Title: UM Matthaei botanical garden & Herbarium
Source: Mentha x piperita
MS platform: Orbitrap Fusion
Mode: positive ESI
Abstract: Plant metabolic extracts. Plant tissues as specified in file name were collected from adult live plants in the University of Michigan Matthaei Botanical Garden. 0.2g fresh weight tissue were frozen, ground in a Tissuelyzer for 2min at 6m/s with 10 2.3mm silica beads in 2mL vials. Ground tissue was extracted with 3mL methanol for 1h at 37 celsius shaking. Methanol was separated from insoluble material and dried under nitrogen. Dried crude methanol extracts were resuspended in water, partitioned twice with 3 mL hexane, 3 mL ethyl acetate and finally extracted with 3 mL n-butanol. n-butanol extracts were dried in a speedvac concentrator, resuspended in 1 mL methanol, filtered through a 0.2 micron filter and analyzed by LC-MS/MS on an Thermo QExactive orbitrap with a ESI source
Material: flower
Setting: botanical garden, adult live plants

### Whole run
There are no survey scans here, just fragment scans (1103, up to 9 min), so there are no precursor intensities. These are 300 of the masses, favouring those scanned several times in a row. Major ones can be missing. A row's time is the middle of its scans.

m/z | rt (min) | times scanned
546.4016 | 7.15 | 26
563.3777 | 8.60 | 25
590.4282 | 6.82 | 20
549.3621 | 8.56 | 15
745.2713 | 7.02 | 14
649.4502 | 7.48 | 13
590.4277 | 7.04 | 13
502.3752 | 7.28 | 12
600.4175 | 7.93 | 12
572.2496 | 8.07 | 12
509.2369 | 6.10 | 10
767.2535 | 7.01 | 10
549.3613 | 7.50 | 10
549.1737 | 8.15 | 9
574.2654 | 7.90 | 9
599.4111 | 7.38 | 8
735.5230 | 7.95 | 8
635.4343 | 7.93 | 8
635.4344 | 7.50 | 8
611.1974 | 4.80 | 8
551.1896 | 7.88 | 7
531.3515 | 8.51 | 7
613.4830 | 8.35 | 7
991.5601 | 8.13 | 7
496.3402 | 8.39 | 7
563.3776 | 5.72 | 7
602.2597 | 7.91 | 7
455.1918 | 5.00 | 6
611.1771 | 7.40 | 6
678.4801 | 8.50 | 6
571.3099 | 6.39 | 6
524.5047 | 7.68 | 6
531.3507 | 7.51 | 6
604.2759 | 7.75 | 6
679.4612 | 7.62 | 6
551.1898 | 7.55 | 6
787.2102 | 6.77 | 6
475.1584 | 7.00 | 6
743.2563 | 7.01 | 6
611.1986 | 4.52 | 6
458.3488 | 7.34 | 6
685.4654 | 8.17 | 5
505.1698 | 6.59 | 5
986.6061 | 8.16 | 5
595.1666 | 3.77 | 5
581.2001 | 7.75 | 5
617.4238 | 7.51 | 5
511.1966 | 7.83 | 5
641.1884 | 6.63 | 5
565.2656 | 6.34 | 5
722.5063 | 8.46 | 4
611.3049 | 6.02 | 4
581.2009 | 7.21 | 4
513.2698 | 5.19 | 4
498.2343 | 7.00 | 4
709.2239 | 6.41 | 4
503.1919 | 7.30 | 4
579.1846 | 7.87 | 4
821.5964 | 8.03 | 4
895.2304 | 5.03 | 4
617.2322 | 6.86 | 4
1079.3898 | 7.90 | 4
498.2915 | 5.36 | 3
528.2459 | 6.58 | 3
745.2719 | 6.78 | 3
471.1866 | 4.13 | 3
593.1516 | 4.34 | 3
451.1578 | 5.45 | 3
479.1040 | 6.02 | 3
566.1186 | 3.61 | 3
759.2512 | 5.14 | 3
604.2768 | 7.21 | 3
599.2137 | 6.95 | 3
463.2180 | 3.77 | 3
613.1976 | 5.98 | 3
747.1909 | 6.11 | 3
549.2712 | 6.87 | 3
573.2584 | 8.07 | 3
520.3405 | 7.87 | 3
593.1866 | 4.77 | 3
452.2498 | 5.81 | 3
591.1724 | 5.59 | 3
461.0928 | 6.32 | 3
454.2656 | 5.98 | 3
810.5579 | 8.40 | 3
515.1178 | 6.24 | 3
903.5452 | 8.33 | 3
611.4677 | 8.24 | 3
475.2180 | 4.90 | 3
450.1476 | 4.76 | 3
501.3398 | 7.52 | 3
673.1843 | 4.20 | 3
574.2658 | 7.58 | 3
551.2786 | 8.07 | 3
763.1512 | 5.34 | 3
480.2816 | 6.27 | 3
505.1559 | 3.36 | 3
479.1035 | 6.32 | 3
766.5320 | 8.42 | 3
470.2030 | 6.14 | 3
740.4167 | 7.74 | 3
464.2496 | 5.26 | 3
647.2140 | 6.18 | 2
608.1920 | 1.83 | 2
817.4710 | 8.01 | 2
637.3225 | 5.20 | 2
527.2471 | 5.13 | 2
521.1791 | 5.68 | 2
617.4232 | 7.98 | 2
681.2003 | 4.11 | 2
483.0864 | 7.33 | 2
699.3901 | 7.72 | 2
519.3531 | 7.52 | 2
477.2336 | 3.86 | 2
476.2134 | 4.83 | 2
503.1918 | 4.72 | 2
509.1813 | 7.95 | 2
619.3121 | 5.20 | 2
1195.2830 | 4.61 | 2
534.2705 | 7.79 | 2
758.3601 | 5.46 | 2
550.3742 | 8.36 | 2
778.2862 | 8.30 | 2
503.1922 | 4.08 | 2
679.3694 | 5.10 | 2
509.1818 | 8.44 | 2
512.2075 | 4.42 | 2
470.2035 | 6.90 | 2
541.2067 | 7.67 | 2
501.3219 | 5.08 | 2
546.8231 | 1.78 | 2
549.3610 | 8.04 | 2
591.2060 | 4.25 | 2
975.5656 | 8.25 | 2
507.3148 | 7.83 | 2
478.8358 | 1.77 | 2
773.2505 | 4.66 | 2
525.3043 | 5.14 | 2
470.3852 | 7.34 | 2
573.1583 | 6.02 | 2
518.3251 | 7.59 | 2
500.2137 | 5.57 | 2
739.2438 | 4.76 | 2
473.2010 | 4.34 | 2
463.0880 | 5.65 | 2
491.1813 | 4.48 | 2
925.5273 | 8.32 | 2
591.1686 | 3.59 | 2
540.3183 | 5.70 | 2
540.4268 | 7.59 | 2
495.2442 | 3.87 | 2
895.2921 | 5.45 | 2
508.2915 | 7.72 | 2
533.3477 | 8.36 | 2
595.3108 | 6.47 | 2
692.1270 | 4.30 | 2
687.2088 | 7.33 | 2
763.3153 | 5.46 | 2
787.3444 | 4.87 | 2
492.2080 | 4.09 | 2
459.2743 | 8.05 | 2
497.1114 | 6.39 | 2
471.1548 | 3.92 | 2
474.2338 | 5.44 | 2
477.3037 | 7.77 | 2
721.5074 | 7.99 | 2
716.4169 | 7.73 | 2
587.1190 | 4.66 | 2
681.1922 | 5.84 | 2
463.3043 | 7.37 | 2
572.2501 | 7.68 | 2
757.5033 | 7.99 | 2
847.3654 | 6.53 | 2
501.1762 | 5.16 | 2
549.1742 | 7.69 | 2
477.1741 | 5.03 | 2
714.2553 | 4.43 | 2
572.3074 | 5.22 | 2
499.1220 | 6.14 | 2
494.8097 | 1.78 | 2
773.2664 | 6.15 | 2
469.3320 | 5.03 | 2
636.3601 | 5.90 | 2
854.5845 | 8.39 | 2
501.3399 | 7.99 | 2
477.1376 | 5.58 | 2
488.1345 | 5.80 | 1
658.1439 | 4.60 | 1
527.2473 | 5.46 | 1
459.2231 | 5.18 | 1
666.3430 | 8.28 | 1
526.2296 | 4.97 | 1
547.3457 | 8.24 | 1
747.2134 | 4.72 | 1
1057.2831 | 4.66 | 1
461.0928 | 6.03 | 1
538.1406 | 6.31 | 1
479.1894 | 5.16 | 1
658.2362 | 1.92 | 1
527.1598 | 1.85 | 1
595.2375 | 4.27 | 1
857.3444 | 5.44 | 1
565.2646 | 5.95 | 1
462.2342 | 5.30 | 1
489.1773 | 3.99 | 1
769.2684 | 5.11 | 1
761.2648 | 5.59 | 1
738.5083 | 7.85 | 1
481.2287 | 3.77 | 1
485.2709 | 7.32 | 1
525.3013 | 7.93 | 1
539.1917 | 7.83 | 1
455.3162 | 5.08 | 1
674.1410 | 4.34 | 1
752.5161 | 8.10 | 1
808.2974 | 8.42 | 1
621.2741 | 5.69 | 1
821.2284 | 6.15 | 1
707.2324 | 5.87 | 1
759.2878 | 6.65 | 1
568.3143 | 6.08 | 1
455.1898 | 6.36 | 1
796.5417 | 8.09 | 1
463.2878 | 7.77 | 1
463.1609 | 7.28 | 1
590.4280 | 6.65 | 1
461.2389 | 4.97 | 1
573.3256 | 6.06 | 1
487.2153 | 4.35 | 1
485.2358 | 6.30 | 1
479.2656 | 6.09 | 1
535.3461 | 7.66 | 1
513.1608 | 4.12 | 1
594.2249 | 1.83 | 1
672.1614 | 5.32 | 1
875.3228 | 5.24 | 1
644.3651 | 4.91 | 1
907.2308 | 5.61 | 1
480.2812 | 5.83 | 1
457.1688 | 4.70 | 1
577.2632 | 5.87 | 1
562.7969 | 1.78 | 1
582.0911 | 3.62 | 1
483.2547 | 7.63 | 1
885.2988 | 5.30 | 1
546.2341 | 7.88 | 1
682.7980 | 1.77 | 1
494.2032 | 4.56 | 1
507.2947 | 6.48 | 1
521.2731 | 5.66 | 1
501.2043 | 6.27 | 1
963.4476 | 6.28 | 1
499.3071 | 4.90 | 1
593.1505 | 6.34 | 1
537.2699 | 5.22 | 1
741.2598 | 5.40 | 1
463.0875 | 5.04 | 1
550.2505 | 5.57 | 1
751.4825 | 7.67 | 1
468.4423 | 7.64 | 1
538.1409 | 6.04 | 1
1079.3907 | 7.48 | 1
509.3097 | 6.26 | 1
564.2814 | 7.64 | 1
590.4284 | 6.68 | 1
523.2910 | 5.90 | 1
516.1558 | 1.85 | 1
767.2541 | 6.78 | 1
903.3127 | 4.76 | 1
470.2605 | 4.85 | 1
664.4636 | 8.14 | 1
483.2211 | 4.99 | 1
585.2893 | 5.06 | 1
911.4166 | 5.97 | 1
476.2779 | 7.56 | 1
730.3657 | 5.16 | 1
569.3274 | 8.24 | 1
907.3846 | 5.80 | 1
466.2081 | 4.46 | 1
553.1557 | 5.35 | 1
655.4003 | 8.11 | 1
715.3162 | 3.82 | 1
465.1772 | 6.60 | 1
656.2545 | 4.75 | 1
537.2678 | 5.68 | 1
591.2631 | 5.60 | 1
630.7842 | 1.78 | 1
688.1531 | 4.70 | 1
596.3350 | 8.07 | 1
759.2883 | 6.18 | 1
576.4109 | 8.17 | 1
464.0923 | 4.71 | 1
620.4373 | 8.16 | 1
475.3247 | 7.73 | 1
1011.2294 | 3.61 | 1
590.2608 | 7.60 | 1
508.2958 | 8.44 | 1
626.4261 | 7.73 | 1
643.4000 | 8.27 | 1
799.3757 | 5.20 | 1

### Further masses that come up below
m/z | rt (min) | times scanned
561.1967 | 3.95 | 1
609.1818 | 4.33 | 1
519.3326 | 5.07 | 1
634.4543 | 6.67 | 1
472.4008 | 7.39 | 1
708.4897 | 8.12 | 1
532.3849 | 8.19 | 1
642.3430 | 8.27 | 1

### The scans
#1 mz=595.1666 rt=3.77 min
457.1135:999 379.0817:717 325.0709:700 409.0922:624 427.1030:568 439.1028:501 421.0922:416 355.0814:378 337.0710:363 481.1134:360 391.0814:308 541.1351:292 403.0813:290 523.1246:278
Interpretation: Assigned ions: 457.1135 C23H21O10+, 325.0709 C18H13O6+. Putatively Vicenin 2 (C27H30O15, [M+H]+): O=c1cc(-c2ccc(O)cc2)oc2c(C3OC(CO)C(O)C(O)C3O)c(O)c(C3OC(CO)C(O)C(O)C3O)c(O)c12. (Flavonoids)

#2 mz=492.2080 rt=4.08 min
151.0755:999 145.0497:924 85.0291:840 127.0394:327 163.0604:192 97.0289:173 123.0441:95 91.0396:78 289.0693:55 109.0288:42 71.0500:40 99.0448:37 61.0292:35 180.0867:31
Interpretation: Peaks explained: 151.0755 C9H11O2+, 145.0497 C6H9O4+. Likely C=CCc1ccc(OC2OC(COC3OC(CO)C(O)C(O)C3O)C(O)C(O)C2O)c(O)c1 or a close isomer (C21H30O12, [M+NH4]+). Likely class: Organooxygen compounds.

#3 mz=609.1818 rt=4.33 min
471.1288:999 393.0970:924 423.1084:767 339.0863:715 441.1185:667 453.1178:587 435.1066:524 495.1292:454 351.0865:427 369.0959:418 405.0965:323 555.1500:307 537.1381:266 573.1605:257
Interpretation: Losses from the precursor: 2 H2O to 573.1605, 3 H2O to 555.1500. Peaks explained: 495.1292 C26H23O10+, 471.1288 C24H23O10+, 441.1185 C23H21O9+, 339.0863 C19H15O6+. [M+H]+ of C28H32O15; a weak lead is COc1ccc(-c2cc(=O)c3c(O)c(C4OC(CO)C(O)C(O)C4O)c(O)c(C4OC(CO)C(O)C(O)C4O)c3o2)cc1 or something close to it.
Structure candidates for C28H32O15 [M+H]+, most likely first: COc1ccc(-c2cc(=O)c3c(O)c(C4OC(CO)C(O)C(O)C4O)c(O)c(C4OC(CO)C(O)C(O)C4O)c3o2)cc1: 19%; 3,6-Diglucopyranosyl-5,7-dihydroxy-4'-methoxyflavone, COc1ccc(-c2oc3cc(O)c(C4OC(CO)C(O)C(O)C4O)c(O)c3c(=O)c2C2OC(CO)C(O)C(O)C2O)cc1: 10%; none of these: 71%

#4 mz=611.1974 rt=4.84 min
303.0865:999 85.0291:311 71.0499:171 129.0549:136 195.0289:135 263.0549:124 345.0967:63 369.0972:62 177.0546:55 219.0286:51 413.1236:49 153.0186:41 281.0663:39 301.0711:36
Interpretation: Fragments: 303.0865 C16H15O6+, 85.0291 C4H5O2+. [M+H]+ of Neohesperidin (C28H34O15); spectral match. COc1ccc(C2CC(=O)c3c(O)cc(OC4OC(CO)C(O)C(O)C4OC4OC(C)C(O)C(O)C4O)cc3O2)cc1O Alternative with the same formula: Hesperidin (COc1ccc(C2CC(=O)c3c(O)cc(OC4OC(COC5OC(C)C(O)C(O)C5O)C(O)C(O)C4O)cc3O2)cc1O). Belongs to Phenylpropanoids and polyketides > Flavonoids.

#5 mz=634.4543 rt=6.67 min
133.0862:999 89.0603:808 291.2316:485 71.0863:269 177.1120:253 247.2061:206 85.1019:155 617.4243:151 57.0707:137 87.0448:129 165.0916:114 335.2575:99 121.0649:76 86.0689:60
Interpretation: Assigned ions: 133.0862 C6H13O3+, 89.0603 C4H9O2+. [M+NH4]+, C33H60O10, C(COCCO)OCCOCCOCCOCCOCCOCCOCCOc1ccc(CCCCCCCCC)cc1, Nonoxynol-9 [level 2]. Belongs to Benzenoids / Phenol ethers.

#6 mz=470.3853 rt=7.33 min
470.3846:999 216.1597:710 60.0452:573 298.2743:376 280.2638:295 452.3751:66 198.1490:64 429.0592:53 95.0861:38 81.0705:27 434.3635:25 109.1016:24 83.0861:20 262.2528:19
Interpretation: Assigned ions: 298.2743 C18H36NO2+, 280.2638 C18H34NO+, 216.1597 C11H22NO3+, 60.0452 C2H6NO+. A weak lead: Cer 27:2;O4, C27H51NO5, [M+H]+.

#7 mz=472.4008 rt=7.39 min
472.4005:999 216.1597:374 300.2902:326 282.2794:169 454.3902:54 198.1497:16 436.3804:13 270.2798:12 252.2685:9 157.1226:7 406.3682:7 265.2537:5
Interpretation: Losses from the precursor: H2O to 454.3902. Fragment formulas: 454.3902 C27H52NO4+, 300.2902 C18H38NO2+, 282.2794 C18H36NO+, 216.1597 C11H22NO3+. A weak lead: Cer 27:1;O4, C27H53NO5, [M+H]+.

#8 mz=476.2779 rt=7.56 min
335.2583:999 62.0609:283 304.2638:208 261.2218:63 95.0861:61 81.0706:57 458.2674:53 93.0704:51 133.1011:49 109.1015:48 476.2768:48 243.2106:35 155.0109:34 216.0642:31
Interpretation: LPE 18:3, C23H42NO7P, [M+H]+; lysophosphatidylethanolamine by its class-specific fragments.

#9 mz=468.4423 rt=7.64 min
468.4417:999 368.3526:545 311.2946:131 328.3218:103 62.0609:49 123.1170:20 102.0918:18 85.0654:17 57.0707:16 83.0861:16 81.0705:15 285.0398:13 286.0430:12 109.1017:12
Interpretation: Assigned ions: 368.3526 C23H46NO2+, 328.3218 C20H42NO2+, 311.2946 C20H39O2+, 62.0609 C2H8NO+. Likely CCCCCCCCCCCCCCCCCC(=O)OCCN1C(C)(C)CC(O)CC1(C)C or a close isomer (C29H57NO3, [M+H]+).

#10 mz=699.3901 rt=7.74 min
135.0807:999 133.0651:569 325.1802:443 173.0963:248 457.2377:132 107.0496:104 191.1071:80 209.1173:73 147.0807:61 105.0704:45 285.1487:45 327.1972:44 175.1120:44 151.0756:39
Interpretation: Peaks explained: 457.2377 C30H33O4+, 325.1802 C21H25O3+, 173.0963 C12H13O+, 135.0807 C9H11O+, 133.0651 C9H9O+, 107.0496 C7H7O+. [M+H]+ of C43H54O8; a weak lead is CCCCOCC(O)COc1ccc(C(C)(C)c2ccc(OCC(O)COc3ccc(C(C)(C)c4ccc(OCC5CO5)cc4)cc3)cc2)cc1 or something close to it. Likely class: Benzene and substituted derivatives.
Structure candidates for C43H54O8 [M+H]+, most likely first: CCCCOCC(O)COc1ccc(C(C)(C)c2ccc(OCC(O)COc3ccc(C(C)(C)c4ccc(OCC5CO5)cc4)cc3)cc2)cc1: 40%; CC(C)COCC(O)COc1ccc(C(C)(C)c2ccc(OCC(O)COc3ccc(C(C)(C)c4ccc(OCC5CO5)cc4)cc3)cc2)cc1: 12%; none of these: 48%

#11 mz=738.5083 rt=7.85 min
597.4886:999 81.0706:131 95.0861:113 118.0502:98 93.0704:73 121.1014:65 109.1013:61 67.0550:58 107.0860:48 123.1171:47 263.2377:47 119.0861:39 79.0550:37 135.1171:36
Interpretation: Fragment formulas: 118.0502 C4H8NO3+, 95.0861 C7H11+, 81.0706 C6H9+. [M+H]+ of PE 36:5, C41H72NO8P (rule-based lipid annotation).

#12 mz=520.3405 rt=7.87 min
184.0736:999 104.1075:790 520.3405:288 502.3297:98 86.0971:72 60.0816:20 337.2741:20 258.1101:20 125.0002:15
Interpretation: Assigned ions: 502.3297 C26H49NO6P+, 184.0736 C5H15NO4P+, 104.1075 C5H14NO+. Level 3: LPC 18:2 | C26H50NO7P | [M+H]+.

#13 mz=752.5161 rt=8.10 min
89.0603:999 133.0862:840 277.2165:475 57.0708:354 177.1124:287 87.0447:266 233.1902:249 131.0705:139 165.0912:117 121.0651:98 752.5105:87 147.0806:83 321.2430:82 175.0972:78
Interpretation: Peaks explained: 277.2165 C18H29O2+, 177.1124 C8H17O4+, 133.0862 C6H13O3+, 89.0603 C4H9O2+, 87.0447 C4H7O2+, 57.0708 C4H9+. Tentatively CC(C)(C)CC(C)(C)c1ccc(OCCOCCOCCOCCOCCOCCOCCOCCOCCOCCOCCOCCO)cc1 (C38H70O13, [M+NH4]+).
Structure candidates for C38H70O13 [M+NH4]+, most likely first: CC(C)(C)CC(C)(C)c1ccc(OCCOCCOCCOCCOCCOCCOCCOCCOCCOCCOCCOCCO)cc1: 58%; CCCCCCCCc1ccc(OCCOCCOCCOCCOCCOCCOCCOCCOCCOCCOCCOCCO)cc1: 8%; none of these: 34%

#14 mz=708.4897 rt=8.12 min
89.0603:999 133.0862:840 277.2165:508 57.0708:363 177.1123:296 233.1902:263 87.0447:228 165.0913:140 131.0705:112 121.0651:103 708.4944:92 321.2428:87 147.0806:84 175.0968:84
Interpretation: Tentatively Octoxynol-11, CC(C)(C)CC(C)(C)c1ccc(OCCOCCOCCOCCOCCOCCOCCOCCOCCOCCOCCO)cc1 (C36H66O12, [M+NH4]+).
Structure candidates for C36H66O12 [M+NH4]+, most likely first: Octoxynol-11, CC(C)(C)CC(C)(C)c1ccc(OCCOCCOCCOCCOCCOCCOCCOCCOCCOCCOCCO)cc1: 64%; CCCCCCCCc1ccc(OCCOCCOCCOCCOCCOCCOCCOCCOCCOCCOCCO)cc1: 3%; none of these: 33%

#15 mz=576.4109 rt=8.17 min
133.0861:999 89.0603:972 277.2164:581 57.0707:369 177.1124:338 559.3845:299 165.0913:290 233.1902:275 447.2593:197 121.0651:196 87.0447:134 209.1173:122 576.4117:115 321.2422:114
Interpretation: Losses from the precursor: NH3 to 559.3845. Fragments: 559.3845 C30H55O9+, 277.2164 C18H29O2+, 177.1124 C8H17O4+, 133.0861 C6H13O3+, 89.0603 C4H9O2+, 57.0707 C4H9+. Tentatively Anapoe-X-114, CC(C)(C)CC(C)(C)c1ccc(OCCOCCOCCOCCOCCOCCOCCOCCO)cc1 (C30H54O9, [M+NH4]+).
Structure candidates for C30H54O9 [M+NH4]+, most likely first: Anapoe-X-114, CC(C)(C)CC(C)(C)c1ccc(OCCOCCOCCOCCOCCOCCOCCOCCO)cc1: 54%; CCCCCCCCc1ccc(OCCOCCOCCOCCOCCOCCOCCOCCO)cc1: 11%; none of these: 35%

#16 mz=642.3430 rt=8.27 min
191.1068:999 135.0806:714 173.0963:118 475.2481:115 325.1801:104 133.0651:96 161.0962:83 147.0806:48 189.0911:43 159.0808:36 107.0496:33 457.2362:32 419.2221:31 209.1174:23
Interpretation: Assigned ions: 475.2481 C30H35O5+, 191.1068 C12H15O2+, 173.0963 C12H13O+, 135.0806 C9H11O+. Likely CC(C)(c1ccc(OCC(O)COc2ccc(C(C)(C)c3ccc(OCC4CO4)cc3)cc2)cc1)c1ccc(OCC2CO2)cc1 (C39H44O7, [M+NH4]+).
Structure candidates for C39H44O7 [M+NH4]+, most likely first: CC(C)(c1ccc(OCC(O)COc2ccc(C(C)(C)c3ccc(OCC4CO4)cc3)cc2)cc1)c1ccc(OCC2CO2)cc1: 70%; none of these: 30%

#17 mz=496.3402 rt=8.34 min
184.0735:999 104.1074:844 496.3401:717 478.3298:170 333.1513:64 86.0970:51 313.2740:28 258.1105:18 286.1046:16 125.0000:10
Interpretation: Level 3: LPC 16:0 | C24H50NO7P | [M+H]+.

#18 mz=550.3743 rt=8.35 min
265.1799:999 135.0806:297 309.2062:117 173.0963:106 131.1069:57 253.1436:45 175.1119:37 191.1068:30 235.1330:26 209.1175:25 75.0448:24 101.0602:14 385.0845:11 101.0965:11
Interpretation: Fragments: 309.2062 C18H29O4+, 265.1799 C16H25O3+, 135.0806 C9H11O+. Tentatively CCCCOCCOCC(O)COc1ccc(C(C)(C)c2ccc(OCC(O)COCCCC)cc2)cc1 (C31H48O7, [M+NH4]+). Likely class: Benzene and substituted derivatives.
Structure candidates for C31H48O7 [M+NH4]+, most likely first: CCCCOCCOCC(O)COc1ccc(C(C)(C)c2ccc(OCC(O)COCCCC)cc2)cc1: 65%; CC(C)COCCOCC(O)COc1ccc(C(C)(C)c2ccc(OCC(O)COCC(C)C)cc2)cc1 (in silico): 3%; none of these: 32%

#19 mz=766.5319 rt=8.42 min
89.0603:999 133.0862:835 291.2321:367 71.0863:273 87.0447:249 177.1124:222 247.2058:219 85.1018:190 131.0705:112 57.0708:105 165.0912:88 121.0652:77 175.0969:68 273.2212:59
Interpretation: Peaks explained: 291.2321 C19H31O2+, 133.0862 C6H13O3+, 89.0603 C4H9O2+, 71.0863 C5H11+. [M+NH4]+ of C39H72O13; a weak lead is CCCCCCCCCc1ccc(OCCOCCOCCOCCOCCOCCOCCOCCOCCOCCOCCOCCO)cc1 or something close to it.
Structure candidates for C39H72O13 [M+NH4]+, most likely first: CCCCCCCCCc1ccc(OCCOCCOCCOCCOCCOCCOCCOCCOCCOCCOCCOCCO)cc1: 33%; CCCCCCC(C)(C)c1ccc(OCCOCCOCCOCCOCCOCCOCCOCCOCCOCCOCCOCCO)cc1: 4%; none of these: 63%

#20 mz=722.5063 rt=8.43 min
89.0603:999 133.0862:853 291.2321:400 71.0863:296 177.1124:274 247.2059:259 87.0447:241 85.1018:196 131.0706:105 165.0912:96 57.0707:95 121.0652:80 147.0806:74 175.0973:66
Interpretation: Assigned product ions: 291.2321 C19H31O2+, 247.2059 C17H27O+, 177.1124 C8H17O4+, 133.0862 C6H13O3+, 89.0603 C4H9O2+, 71.0863 C5H11+. [M+NH4]+ of C37H68O12; a weak lead is CCCCCCCCCc1ccc(OCCOCCOCCOCCOCCOCCOCCOCCOCCOCCOCCO)cc1 or something close to it. Likely class: Phenol ethers.
Structure candidates for C37H68O12 [M+NH4]+, most likely first: CCCCCCCCCc1ccc(OCCOCCOCCOCCOCCOCCOCCOCCOCCOCCOCCO)cc1: 37%; CCCCCCC(C)(C)c1ccc(OCCOCCOCCOCCOCCOCCOCCOCCOCCOCCOCCO)cc1: 11%; CCC(C)CCC(CC)c1ccc(OCCOCCOCCOCCOCCOCCOCCOCCOCCOCCOCCO)cc1: 6%; none of these: 46%

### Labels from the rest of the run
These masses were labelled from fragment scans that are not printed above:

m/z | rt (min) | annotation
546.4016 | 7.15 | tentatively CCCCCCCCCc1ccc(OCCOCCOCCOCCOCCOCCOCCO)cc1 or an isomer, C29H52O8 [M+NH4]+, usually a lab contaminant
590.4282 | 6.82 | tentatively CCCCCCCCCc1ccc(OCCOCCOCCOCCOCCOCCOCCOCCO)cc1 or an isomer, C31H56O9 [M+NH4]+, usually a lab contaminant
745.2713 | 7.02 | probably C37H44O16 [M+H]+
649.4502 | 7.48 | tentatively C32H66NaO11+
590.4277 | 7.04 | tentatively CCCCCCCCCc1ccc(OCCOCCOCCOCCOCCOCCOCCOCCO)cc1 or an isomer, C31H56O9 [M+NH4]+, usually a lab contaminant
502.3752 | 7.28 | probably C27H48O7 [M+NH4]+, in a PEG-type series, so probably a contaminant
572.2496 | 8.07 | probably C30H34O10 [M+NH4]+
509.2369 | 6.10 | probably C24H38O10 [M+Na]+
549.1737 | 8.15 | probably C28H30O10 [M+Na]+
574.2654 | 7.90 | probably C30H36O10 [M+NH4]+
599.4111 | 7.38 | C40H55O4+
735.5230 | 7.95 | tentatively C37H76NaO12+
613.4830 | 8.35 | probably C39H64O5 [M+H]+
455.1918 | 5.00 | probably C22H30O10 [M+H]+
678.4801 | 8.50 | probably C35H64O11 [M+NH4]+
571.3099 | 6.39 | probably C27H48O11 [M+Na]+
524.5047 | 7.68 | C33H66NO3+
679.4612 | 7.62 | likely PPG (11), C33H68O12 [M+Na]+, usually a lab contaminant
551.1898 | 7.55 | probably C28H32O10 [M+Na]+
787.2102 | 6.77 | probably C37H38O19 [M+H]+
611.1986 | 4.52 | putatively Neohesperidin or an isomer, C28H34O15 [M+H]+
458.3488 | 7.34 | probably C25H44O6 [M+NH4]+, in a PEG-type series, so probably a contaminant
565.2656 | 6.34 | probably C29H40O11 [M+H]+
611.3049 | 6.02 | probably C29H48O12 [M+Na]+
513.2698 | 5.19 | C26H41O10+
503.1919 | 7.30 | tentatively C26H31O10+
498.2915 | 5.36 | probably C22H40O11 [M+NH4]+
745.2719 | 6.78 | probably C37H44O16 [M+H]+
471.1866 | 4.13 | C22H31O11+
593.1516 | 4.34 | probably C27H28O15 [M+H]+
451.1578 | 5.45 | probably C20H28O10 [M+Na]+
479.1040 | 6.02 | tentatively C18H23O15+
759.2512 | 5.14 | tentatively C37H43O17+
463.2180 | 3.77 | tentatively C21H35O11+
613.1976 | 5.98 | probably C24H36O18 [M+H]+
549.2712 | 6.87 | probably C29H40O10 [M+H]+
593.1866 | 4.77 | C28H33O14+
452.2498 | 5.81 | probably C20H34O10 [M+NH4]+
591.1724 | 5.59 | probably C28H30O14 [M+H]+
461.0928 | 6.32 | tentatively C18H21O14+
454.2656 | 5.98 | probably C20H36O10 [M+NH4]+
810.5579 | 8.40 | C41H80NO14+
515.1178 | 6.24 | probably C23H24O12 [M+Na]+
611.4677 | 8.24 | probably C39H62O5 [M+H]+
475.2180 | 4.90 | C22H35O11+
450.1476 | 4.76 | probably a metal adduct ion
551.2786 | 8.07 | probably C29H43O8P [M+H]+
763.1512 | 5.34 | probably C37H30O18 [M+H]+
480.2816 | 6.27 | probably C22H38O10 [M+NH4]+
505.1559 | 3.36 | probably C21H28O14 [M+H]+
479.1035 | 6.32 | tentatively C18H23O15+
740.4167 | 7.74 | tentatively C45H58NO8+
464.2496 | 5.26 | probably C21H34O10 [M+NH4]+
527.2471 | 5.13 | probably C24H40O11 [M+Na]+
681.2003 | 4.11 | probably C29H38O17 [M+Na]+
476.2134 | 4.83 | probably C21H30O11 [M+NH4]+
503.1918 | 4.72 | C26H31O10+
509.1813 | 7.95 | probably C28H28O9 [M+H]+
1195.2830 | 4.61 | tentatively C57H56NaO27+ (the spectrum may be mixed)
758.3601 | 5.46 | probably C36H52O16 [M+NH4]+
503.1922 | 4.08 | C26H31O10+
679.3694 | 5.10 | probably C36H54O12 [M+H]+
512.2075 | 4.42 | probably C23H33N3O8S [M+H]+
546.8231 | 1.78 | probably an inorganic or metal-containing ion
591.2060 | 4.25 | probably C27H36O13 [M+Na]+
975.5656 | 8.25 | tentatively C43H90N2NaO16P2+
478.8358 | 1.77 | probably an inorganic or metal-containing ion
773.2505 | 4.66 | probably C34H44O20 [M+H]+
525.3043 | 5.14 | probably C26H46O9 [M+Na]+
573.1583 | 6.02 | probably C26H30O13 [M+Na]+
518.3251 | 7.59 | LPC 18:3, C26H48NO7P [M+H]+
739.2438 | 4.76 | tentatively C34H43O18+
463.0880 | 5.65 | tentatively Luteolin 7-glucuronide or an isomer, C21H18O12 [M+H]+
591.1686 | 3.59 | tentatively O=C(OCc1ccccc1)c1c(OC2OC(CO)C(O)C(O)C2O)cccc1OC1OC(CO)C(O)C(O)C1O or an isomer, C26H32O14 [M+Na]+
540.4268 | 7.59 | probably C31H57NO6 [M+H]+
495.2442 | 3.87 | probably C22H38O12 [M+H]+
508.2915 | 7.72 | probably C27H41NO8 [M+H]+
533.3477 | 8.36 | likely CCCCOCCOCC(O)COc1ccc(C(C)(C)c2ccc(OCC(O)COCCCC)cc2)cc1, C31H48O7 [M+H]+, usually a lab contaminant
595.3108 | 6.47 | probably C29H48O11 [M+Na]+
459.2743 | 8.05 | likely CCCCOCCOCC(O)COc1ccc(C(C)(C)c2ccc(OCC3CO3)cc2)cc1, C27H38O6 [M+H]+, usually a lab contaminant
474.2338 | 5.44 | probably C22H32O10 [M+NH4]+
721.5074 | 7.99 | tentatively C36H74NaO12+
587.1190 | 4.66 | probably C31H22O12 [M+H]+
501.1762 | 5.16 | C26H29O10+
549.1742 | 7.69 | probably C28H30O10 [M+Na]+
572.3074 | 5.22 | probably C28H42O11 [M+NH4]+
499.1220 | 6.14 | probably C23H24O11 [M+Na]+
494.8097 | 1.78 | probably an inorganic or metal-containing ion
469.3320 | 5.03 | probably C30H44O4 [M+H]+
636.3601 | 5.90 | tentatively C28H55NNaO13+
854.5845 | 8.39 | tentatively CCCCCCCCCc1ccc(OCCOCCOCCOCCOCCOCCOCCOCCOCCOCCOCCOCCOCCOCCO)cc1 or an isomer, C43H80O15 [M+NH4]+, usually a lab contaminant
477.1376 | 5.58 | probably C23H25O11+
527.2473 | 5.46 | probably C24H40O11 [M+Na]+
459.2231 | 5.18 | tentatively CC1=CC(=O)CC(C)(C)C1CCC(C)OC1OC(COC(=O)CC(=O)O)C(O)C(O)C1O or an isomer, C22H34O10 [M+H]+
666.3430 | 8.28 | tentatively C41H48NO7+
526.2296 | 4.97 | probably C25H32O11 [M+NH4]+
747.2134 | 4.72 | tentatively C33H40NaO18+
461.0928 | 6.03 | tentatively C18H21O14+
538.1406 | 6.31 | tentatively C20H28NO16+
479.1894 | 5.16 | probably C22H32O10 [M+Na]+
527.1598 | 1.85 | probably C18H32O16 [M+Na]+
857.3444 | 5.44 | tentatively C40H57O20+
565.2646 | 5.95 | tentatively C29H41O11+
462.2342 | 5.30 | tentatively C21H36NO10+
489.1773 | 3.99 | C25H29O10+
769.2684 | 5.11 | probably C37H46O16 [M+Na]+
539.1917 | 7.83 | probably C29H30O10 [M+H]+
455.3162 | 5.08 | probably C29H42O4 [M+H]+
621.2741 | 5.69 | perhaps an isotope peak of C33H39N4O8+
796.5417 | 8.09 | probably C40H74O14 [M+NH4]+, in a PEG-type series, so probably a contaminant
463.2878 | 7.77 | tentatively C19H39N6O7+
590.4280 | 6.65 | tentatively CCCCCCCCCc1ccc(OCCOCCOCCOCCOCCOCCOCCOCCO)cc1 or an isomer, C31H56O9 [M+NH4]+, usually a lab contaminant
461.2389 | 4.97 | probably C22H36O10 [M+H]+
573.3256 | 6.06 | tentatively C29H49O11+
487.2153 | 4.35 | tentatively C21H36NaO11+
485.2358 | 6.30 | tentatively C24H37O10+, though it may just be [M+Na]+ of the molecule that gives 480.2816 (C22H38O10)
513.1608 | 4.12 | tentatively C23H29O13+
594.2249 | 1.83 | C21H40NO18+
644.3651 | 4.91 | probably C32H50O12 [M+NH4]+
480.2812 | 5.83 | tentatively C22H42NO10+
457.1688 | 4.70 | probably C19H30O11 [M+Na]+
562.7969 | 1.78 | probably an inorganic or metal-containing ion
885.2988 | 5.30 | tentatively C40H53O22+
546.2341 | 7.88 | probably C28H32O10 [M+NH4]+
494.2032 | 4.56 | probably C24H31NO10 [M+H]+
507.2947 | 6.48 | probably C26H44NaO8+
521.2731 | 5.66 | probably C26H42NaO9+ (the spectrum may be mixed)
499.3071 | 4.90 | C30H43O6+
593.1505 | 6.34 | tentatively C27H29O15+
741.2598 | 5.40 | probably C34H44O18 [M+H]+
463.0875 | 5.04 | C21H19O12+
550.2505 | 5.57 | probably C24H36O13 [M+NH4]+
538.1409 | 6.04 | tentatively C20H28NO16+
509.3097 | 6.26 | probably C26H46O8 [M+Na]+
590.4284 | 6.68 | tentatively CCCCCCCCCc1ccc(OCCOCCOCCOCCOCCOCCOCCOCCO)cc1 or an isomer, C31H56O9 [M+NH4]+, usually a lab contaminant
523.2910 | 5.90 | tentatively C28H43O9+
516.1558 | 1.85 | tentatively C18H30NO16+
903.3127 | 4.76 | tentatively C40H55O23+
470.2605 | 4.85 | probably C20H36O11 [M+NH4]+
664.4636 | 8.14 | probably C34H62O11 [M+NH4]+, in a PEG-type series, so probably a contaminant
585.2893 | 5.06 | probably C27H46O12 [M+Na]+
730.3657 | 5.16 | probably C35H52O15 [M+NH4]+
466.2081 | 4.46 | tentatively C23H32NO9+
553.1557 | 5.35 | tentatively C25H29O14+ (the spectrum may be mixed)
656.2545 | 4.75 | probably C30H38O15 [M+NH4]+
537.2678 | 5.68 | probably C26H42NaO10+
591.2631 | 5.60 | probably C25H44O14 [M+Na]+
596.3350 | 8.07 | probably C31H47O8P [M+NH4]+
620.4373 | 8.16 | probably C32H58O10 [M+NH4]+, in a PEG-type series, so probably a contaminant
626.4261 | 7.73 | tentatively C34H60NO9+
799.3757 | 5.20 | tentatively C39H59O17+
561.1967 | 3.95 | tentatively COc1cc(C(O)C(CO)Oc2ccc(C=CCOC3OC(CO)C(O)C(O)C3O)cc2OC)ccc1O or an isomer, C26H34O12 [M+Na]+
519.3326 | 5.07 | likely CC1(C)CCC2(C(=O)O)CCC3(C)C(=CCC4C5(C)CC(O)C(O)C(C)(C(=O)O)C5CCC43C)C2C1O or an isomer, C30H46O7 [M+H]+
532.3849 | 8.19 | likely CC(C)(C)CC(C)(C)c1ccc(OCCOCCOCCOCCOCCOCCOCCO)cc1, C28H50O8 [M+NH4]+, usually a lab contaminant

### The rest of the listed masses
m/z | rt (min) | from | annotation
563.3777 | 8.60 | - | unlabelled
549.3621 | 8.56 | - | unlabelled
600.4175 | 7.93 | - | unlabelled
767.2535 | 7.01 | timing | probably [M+Na]+ of the molecule that gives 745.2713 (C37H44O16)
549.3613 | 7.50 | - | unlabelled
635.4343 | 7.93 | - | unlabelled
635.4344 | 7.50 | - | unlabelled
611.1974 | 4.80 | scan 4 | putatively Neohesperidin or an isomer, C28H34O15 [M+H]+
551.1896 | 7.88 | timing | probably [M+Na]+ of the molecule that gives 546.2341 (C28H32O10)
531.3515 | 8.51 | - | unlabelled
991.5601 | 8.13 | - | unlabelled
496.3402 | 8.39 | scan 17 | LPC 16:0, C24H50NO7P [M+H]+
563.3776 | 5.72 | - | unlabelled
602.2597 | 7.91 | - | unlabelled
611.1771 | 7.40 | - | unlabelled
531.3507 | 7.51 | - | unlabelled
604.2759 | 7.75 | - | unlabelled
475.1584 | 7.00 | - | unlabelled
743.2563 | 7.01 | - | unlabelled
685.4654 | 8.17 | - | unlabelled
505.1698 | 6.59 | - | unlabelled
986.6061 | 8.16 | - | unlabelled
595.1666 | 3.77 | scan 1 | putatively Vicenin 2, C27H30O15 [M+H]+
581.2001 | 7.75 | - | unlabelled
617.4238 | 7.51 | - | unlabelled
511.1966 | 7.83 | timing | probably [M+H-H2O]+ of the molecule that gives 546.2341 (C28H32O10)
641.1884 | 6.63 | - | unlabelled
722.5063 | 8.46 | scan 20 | tentatively CCCCCCCCCc1ccc(OCCOCCOCCOCCOCCOCCOCCOCCOCCOCCOCCO)cc1 or an isomer, C37H68O12 [M+NH4]+, usually a lab contaminant
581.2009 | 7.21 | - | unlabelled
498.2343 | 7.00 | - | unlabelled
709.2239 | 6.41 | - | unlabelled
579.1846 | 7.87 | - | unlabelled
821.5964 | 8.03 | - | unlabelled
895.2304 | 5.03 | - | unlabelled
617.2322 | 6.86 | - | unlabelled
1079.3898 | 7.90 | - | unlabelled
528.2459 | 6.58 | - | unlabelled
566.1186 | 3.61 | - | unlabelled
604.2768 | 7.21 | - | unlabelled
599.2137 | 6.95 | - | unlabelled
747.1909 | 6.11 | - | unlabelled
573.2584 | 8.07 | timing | probably [M+Na]+ of the molecule that gives 551.2786 (C29H43O8P)
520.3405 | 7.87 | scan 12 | LPC 18:2, C26H50NO7P [M+H]+
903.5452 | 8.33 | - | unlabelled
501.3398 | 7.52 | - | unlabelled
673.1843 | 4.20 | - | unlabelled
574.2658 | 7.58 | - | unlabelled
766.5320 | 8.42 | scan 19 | tentatively CCCCCCCCCc1ccc(OCCOCCOCCOCCOCCOCCOCCOCCOCCOCCOCCOCCO)cc1 or an isomer, C39H72O13 [M+NH4]+, usually a lab contaminant
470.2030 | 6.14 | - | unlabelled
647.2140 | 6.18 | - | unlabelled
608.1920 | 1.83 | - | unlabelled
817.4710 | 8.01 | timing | probably [M+K]+ of the molecule that gives 796.5417 (C40H74O14), in a PEG-type series, so probably a contaminant
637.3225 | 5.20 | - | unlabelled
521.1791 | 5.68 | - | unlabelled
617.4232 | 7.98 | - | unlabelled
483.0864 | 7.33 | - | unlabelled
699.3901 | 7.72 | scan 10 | tentatively CCCCOCC(O)COc1ccc(C(C)(C)c2ccc(OCC(O)COc3ccc(C(C)(C)c4ccc(OCC5CO5)cc4)cc3)cc2)cc1 or an isomer, C43H54O8 [M+H]+
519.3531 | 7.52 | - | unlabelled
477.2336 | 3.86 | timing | probably [M+H-H2O]+ of the molecule that gives 495.2442 (C22H38O12)
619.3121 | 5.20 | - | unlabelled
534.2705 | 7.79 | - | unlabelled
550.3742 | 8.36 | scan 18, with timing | probably [M+NH4]+ of the molecule that gives 533.3477 (C31H48O7), usually a lab contaminant
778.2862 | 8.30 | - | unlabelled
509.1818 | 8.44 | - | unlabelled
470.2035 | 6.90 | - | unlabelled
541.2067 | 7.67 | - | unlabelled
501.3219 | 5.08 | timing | probably [M+H-H2O]+ of the molecule that gives 519.3326 (C30H46O7)
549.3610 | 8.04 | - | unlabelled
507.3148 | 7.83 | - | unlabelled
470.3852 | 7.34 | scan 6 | tentatively Cer 27:2;O4, C27H51NO5 [M+H]+
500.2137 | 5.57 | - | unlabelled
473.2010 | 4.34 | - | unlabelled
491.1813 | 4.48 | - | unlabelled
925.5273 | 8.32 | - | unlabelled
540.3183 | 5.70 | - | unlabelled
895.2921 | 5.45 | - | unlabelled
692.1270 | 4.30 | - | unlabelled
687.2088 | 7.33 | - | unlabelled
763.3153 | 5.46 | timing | probably [M+Na]+ of the molecule that gives 758.3601 (C36H52O16)
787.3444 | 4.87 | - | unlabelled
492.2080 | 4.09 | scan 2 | likely C=CCc1ccc(OC2OC(COC3OC(CO)C(O)C(O)C3O)C(O)C(O)C2O)c(O)c1 or an isomer, C21H30O12 [M+NH4]+
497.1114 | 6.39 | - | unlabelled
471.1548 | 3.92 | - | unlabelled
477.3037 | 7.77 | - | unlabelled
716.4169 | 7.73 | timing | probably [M+NH4]+ of the molecule that gives 699.3901 (C43H54O8)
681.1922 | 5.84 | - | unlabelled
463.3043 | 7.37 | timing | probably [M+Na]+ of the molecule that gives 458.3488 (C25H44O6), in a PEG-type series, so probably a contaminant
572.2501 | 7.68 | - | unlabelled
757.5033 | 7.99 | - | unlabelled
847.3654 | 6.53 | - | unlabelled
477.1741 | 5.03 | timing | probably [M+Na]+ of the molecule that gives 455.1918 (C22H30O10)
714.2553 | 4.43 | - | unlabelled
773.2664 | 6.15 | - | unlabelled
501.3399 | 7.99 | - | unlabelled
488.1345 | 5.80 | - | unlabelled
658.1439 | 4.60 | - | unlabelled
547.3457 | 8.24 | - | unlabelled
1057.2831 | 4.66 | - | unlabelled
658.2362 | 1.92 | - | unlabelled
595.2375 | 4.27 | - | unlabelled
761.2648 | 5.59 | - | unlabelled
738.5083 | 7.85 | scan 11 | PE 36:5, C41H72NO8P [M+H]+
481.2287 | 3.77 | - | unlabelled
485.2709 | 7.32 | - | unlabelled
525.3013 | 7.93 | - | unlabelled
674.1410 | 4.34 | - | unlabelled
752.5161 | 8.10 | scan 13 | tentatively CC(C)(C)CC(C)(C)c1ccc(OCCOCCOCCOCCOCCOCCOCCOCCOCCOCCOCCOCCO)cc1, C38H70O13 [M+NH4]+, usually a lab contaminant
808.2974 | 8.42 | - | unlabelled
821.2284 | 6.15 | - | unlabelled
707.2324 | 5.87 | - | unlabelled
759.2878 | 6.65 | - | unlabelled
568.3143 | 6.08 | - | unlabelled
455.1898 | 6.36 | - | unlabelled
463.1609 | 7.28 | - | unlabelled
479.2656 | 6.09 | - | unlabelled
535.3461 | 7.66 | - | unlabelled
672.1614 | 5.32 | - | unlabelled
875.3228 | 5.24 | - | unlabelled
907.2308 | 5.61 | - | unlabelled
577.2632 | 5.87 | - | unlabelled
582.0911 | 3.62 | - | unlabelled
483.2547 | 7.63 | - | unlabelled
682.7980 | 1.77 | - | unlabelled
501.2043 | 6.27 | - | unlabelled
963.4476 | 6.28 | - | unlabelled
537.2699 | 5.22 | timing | probably [M+H-H2O]+ of the molecule that gives 572.3074 (C28H42O11)
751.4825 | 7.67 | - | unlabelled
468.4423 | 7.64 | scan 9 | likely CCCCCCCCCCCCCCCCCC(=O)OCCN1C(C)(C)CC(O)CC1(C)C or an isomer, C29H57NO3 [M+H]+, usually a lab contaminant
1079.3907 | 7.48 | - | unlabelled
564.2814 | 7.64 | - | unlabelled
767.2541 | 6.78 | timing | probably [M+Na]+ of the molecule that gives 745.2719 (C37H44O16)
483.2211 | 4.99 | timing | probably [M+Na]+ of the molecule that gives 461.2389 (C22H36O10)
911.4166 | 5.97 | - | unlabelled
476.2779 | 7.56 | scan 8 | LPE 18:3, C23H42NO7P [M+H]+
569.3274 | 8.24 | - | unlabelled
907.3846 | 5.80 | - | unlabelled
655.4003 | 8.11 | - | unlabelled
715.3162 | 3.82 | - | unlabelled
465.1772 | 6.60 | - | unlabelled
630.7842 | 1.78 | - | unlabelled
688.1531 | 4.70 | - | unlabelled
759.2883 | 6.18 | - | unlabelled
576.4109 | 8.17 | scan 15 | tentatively Anapoe-X-114, C30H54O9 [M+NH4]+, usually a lab contaminant
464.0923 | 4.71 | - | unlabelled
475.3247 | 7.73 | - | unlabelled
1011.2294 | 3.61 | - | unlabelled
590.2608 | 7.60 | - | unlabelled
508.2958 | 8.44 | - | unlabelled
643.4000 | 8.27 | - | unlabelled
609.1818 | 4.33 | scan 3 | tentatively COc1ccc(-c2cc(=O)c3c(O)c(C4OC(CO)C(O)C(O)C4O)c(O)c(C4OC(CO)C(O)C(O)C4O)c3o2)cc1 or an isomer, C28H32O15 [M+H]+
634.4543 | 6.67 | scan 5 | putatively Nonoxynol-9, C33H60O10 [M+NH4]+, usually a lab contaminant
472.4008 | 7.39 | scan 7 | tentatively Cer 27:1;O4, C27H53NO5 [M+H]+
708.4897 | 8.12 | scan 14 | tentatively Octoxynol-11, C36H66O12 [M+NH4]+, usually a lab contaminant
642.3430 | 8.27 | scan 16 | likely CC(C)(c1ccc(OCC(O)COc2ccc(C(C)(C)c3ccc(OCC4CO4)cc3)cc2)cc1)c1ccc(OCC2CO2)cc1, C39H44O7 [M+NH4]+, usually a lab contaminant

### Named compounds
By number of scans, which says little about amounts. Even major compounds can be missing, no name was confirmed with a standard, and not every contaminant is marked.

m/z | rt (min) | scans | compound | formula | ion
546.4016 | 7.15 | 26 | tentatively CCCCCCCCCc1ccc(OCCOCCOCCOCCOCCOCCOCCO)cc1 or an isomer, usually a lab contaminant | C29H52O8 | [M+NH4]+
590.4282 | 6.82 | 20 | tentatively CCCCCCCCCc1ccc(OCCOCCOCCOCCOCCOCCOCCOCCO)cc1 or an isomer, usually a lab contaminant | C31H56O9 | [M+NH4]+
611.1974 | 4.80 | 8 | putatively Neohesperidin or an isomer | C28H34O15 | [M+H]+
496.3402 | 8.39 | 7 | LPC 16:0 | C24H50NO7P | [M+H]+
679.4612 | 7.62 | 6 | likely PPG (11), usually a lab contaminant | C33H68O12 | [M+Na]+
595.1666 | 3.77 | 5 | putatively Vicenin 2 | C27H30O15 | [M+H]+
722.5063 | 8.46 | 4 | tentatively CCCCCCCCCc1ccc(OCCOCCOCCOCCOCCOCCOCCOCCOCCOCCOCCO)cc1 or an isomer, usually a lab contaminant | C37H68O12 | [M+NH4]+
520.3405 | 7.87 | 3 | LPC 18:2 | C26H50NO7P | [M+H]+
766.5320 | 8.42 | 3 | tentatively CCCCCCCCCc1ccc(OCCOCCOCCOCCOCCOCCOCCOCCOCCOCCOCCOCCO)cc1 or an isomer, usually a lab contaminant | C39H72O13 | [M+NH4]+
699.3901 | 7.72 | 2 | tentatively CCCCOCC(O)COc1ccc(C(C)(C)c2ccc(OCC(O)COc3ccc(C(C)(C)c4ccc(OCC5CO5)cc4)cc3)cc2)cc1 or an isomer | C43H54O8 | [M+H]+
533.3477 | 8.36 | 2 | likely CCCCOCCOCC(O)COc1ccc(C(C)(C)c2ccc(OCC(O)COCCCC)cc2)cc1, usually a lab contaminant | C31H48O7 | [M+H]+
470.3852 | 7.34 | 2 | tentatively Cer 27:2;O4 | C27H51NO5 | [M+H]+
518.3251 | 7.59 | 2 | LPC 18:3 | C26H48NO7P | [M+H]+
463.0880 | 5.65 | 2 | tentatively Luteolin 7-glucuronide or an isomer | C21H18O12 | [M+H]+
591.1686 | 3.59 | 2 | tentatively O=C(OCc1ccccc1)c1c(OC2OC(CO)C(O)C(O)C2O)cccc1OC1OC(CO)C(O)C(O)C1O or an isomer | C26H32O14 | [M+Na]+
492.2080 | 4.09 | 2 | likely C=CCc1ccc(OC2OC(COC3OC(CO)C(O)C(O)C3O)C(O)C(O)C2O)c(O)c1 or an isomer | C21H30O12 | [M+NH4]+
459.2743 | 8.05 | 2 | likely CCCCOCCOCC(O)COc1ccc(C(C)(C)c2ccc(OCC3CO3)cc2)cc1, usually a lab contaminant | C27H38O6 | [M+H]+
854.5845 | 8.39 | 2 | tentatively CCCCCCCCCc1ccc(OCCOCCOCCOCCOCCOCCOCCOCCOCCOCCOCCOCCOCCOCCO)cc1 or an isomer, usually a lab contaminant | C43H80O15 | [M+NH4]+
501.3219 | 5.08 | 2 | likely CC1(C)CCC2(C(=O)O)CCC3(C)C(=CCC4C5(C)CC(O)C(O)C(C)(C(=O)O)C5CCC43C)C2C1O or an isomer | C30H46O7 | probably [M+H-H2O]+
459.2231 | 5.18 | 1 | tentatively CC1=CC(=O)CC(C)(C)C1CCC(C)OC1OC(COC(=O)CC(=O)O)C(O)C(O)C1O or an isomer | C22H34O10 | [M+H]+
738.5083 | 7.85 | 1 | PE 36:5 | C41H72NO8P | [M+H]+
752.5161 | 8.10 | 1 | tentatively CC(C)(C)CC(C)(C)c1ccc(OCCOCCOCCOCCOCCOCCOCCOCCOCCOCCOCCOCCO)cc1, usually a lab contaminant | C38H70O13 | [M+NH4]+
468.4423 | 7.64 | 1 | likely CCCCCCCCCCCCCCCCCC(=O)OCCN1C(C)(C)CC(O)CC1(C)C or an isomer, usually a lab contaminant | C29H57NO3 | [M+H]+
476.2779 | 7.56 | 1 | LPE 18:3 | C23H42NO7P | [M+H]+
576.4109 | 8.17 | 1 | tentatively Anapoe-X-114, usually a lab contaminant | C30H54O9 | [M+NH4]+
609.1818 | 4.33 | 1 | tentatively COc1ccc(-c2cc(=O)c3c(O)c(C4OC(CO)C(O)C(O)C4O)c(O)c(C4OC(CO)C(O)C(O)C4O)c3o2)cc1 or an isomer | C28H32O15 | [M+H]+
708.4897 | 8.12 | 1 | tentatively Octoxynol-11, usually a lab contaminant | C36H66O12 | [M+NH4]+
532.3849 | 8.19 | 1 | likely CC(C)(C)CC(C)(C)c1ccc(OCCOCCOCCOCCOCCOCCOCCO)cc1, usually a lab contaminant | C28H50O8 | [M+NH4]+
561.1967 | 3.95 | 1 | tentatively COc1cc(C(O)C(CO)Oc2ccc(C=CCOC3OC(CO)C(O)C(O)C3O)cc2OC)ccc1O or an isomer | C26H34O12 | [M+Na]+
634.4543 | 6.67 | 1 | putatively Nonoxynol-9, usually a lab contaminant | C33H60O10 | [M+NH4]+
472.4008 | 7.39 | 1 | tentatively Cer 27:1;O4 | C27H53NO5 | [M+H]+
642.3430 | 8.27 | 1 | likely CC(C)(c1ccc(OCC(O)COc2ccc(C(C)(C)c3ccc(OCC4CO4)cc3)cc2)cc1)c1ccc(OCC2CO2)cc1, usually a lab contaminant | C39H44O7 | [M+NH4]+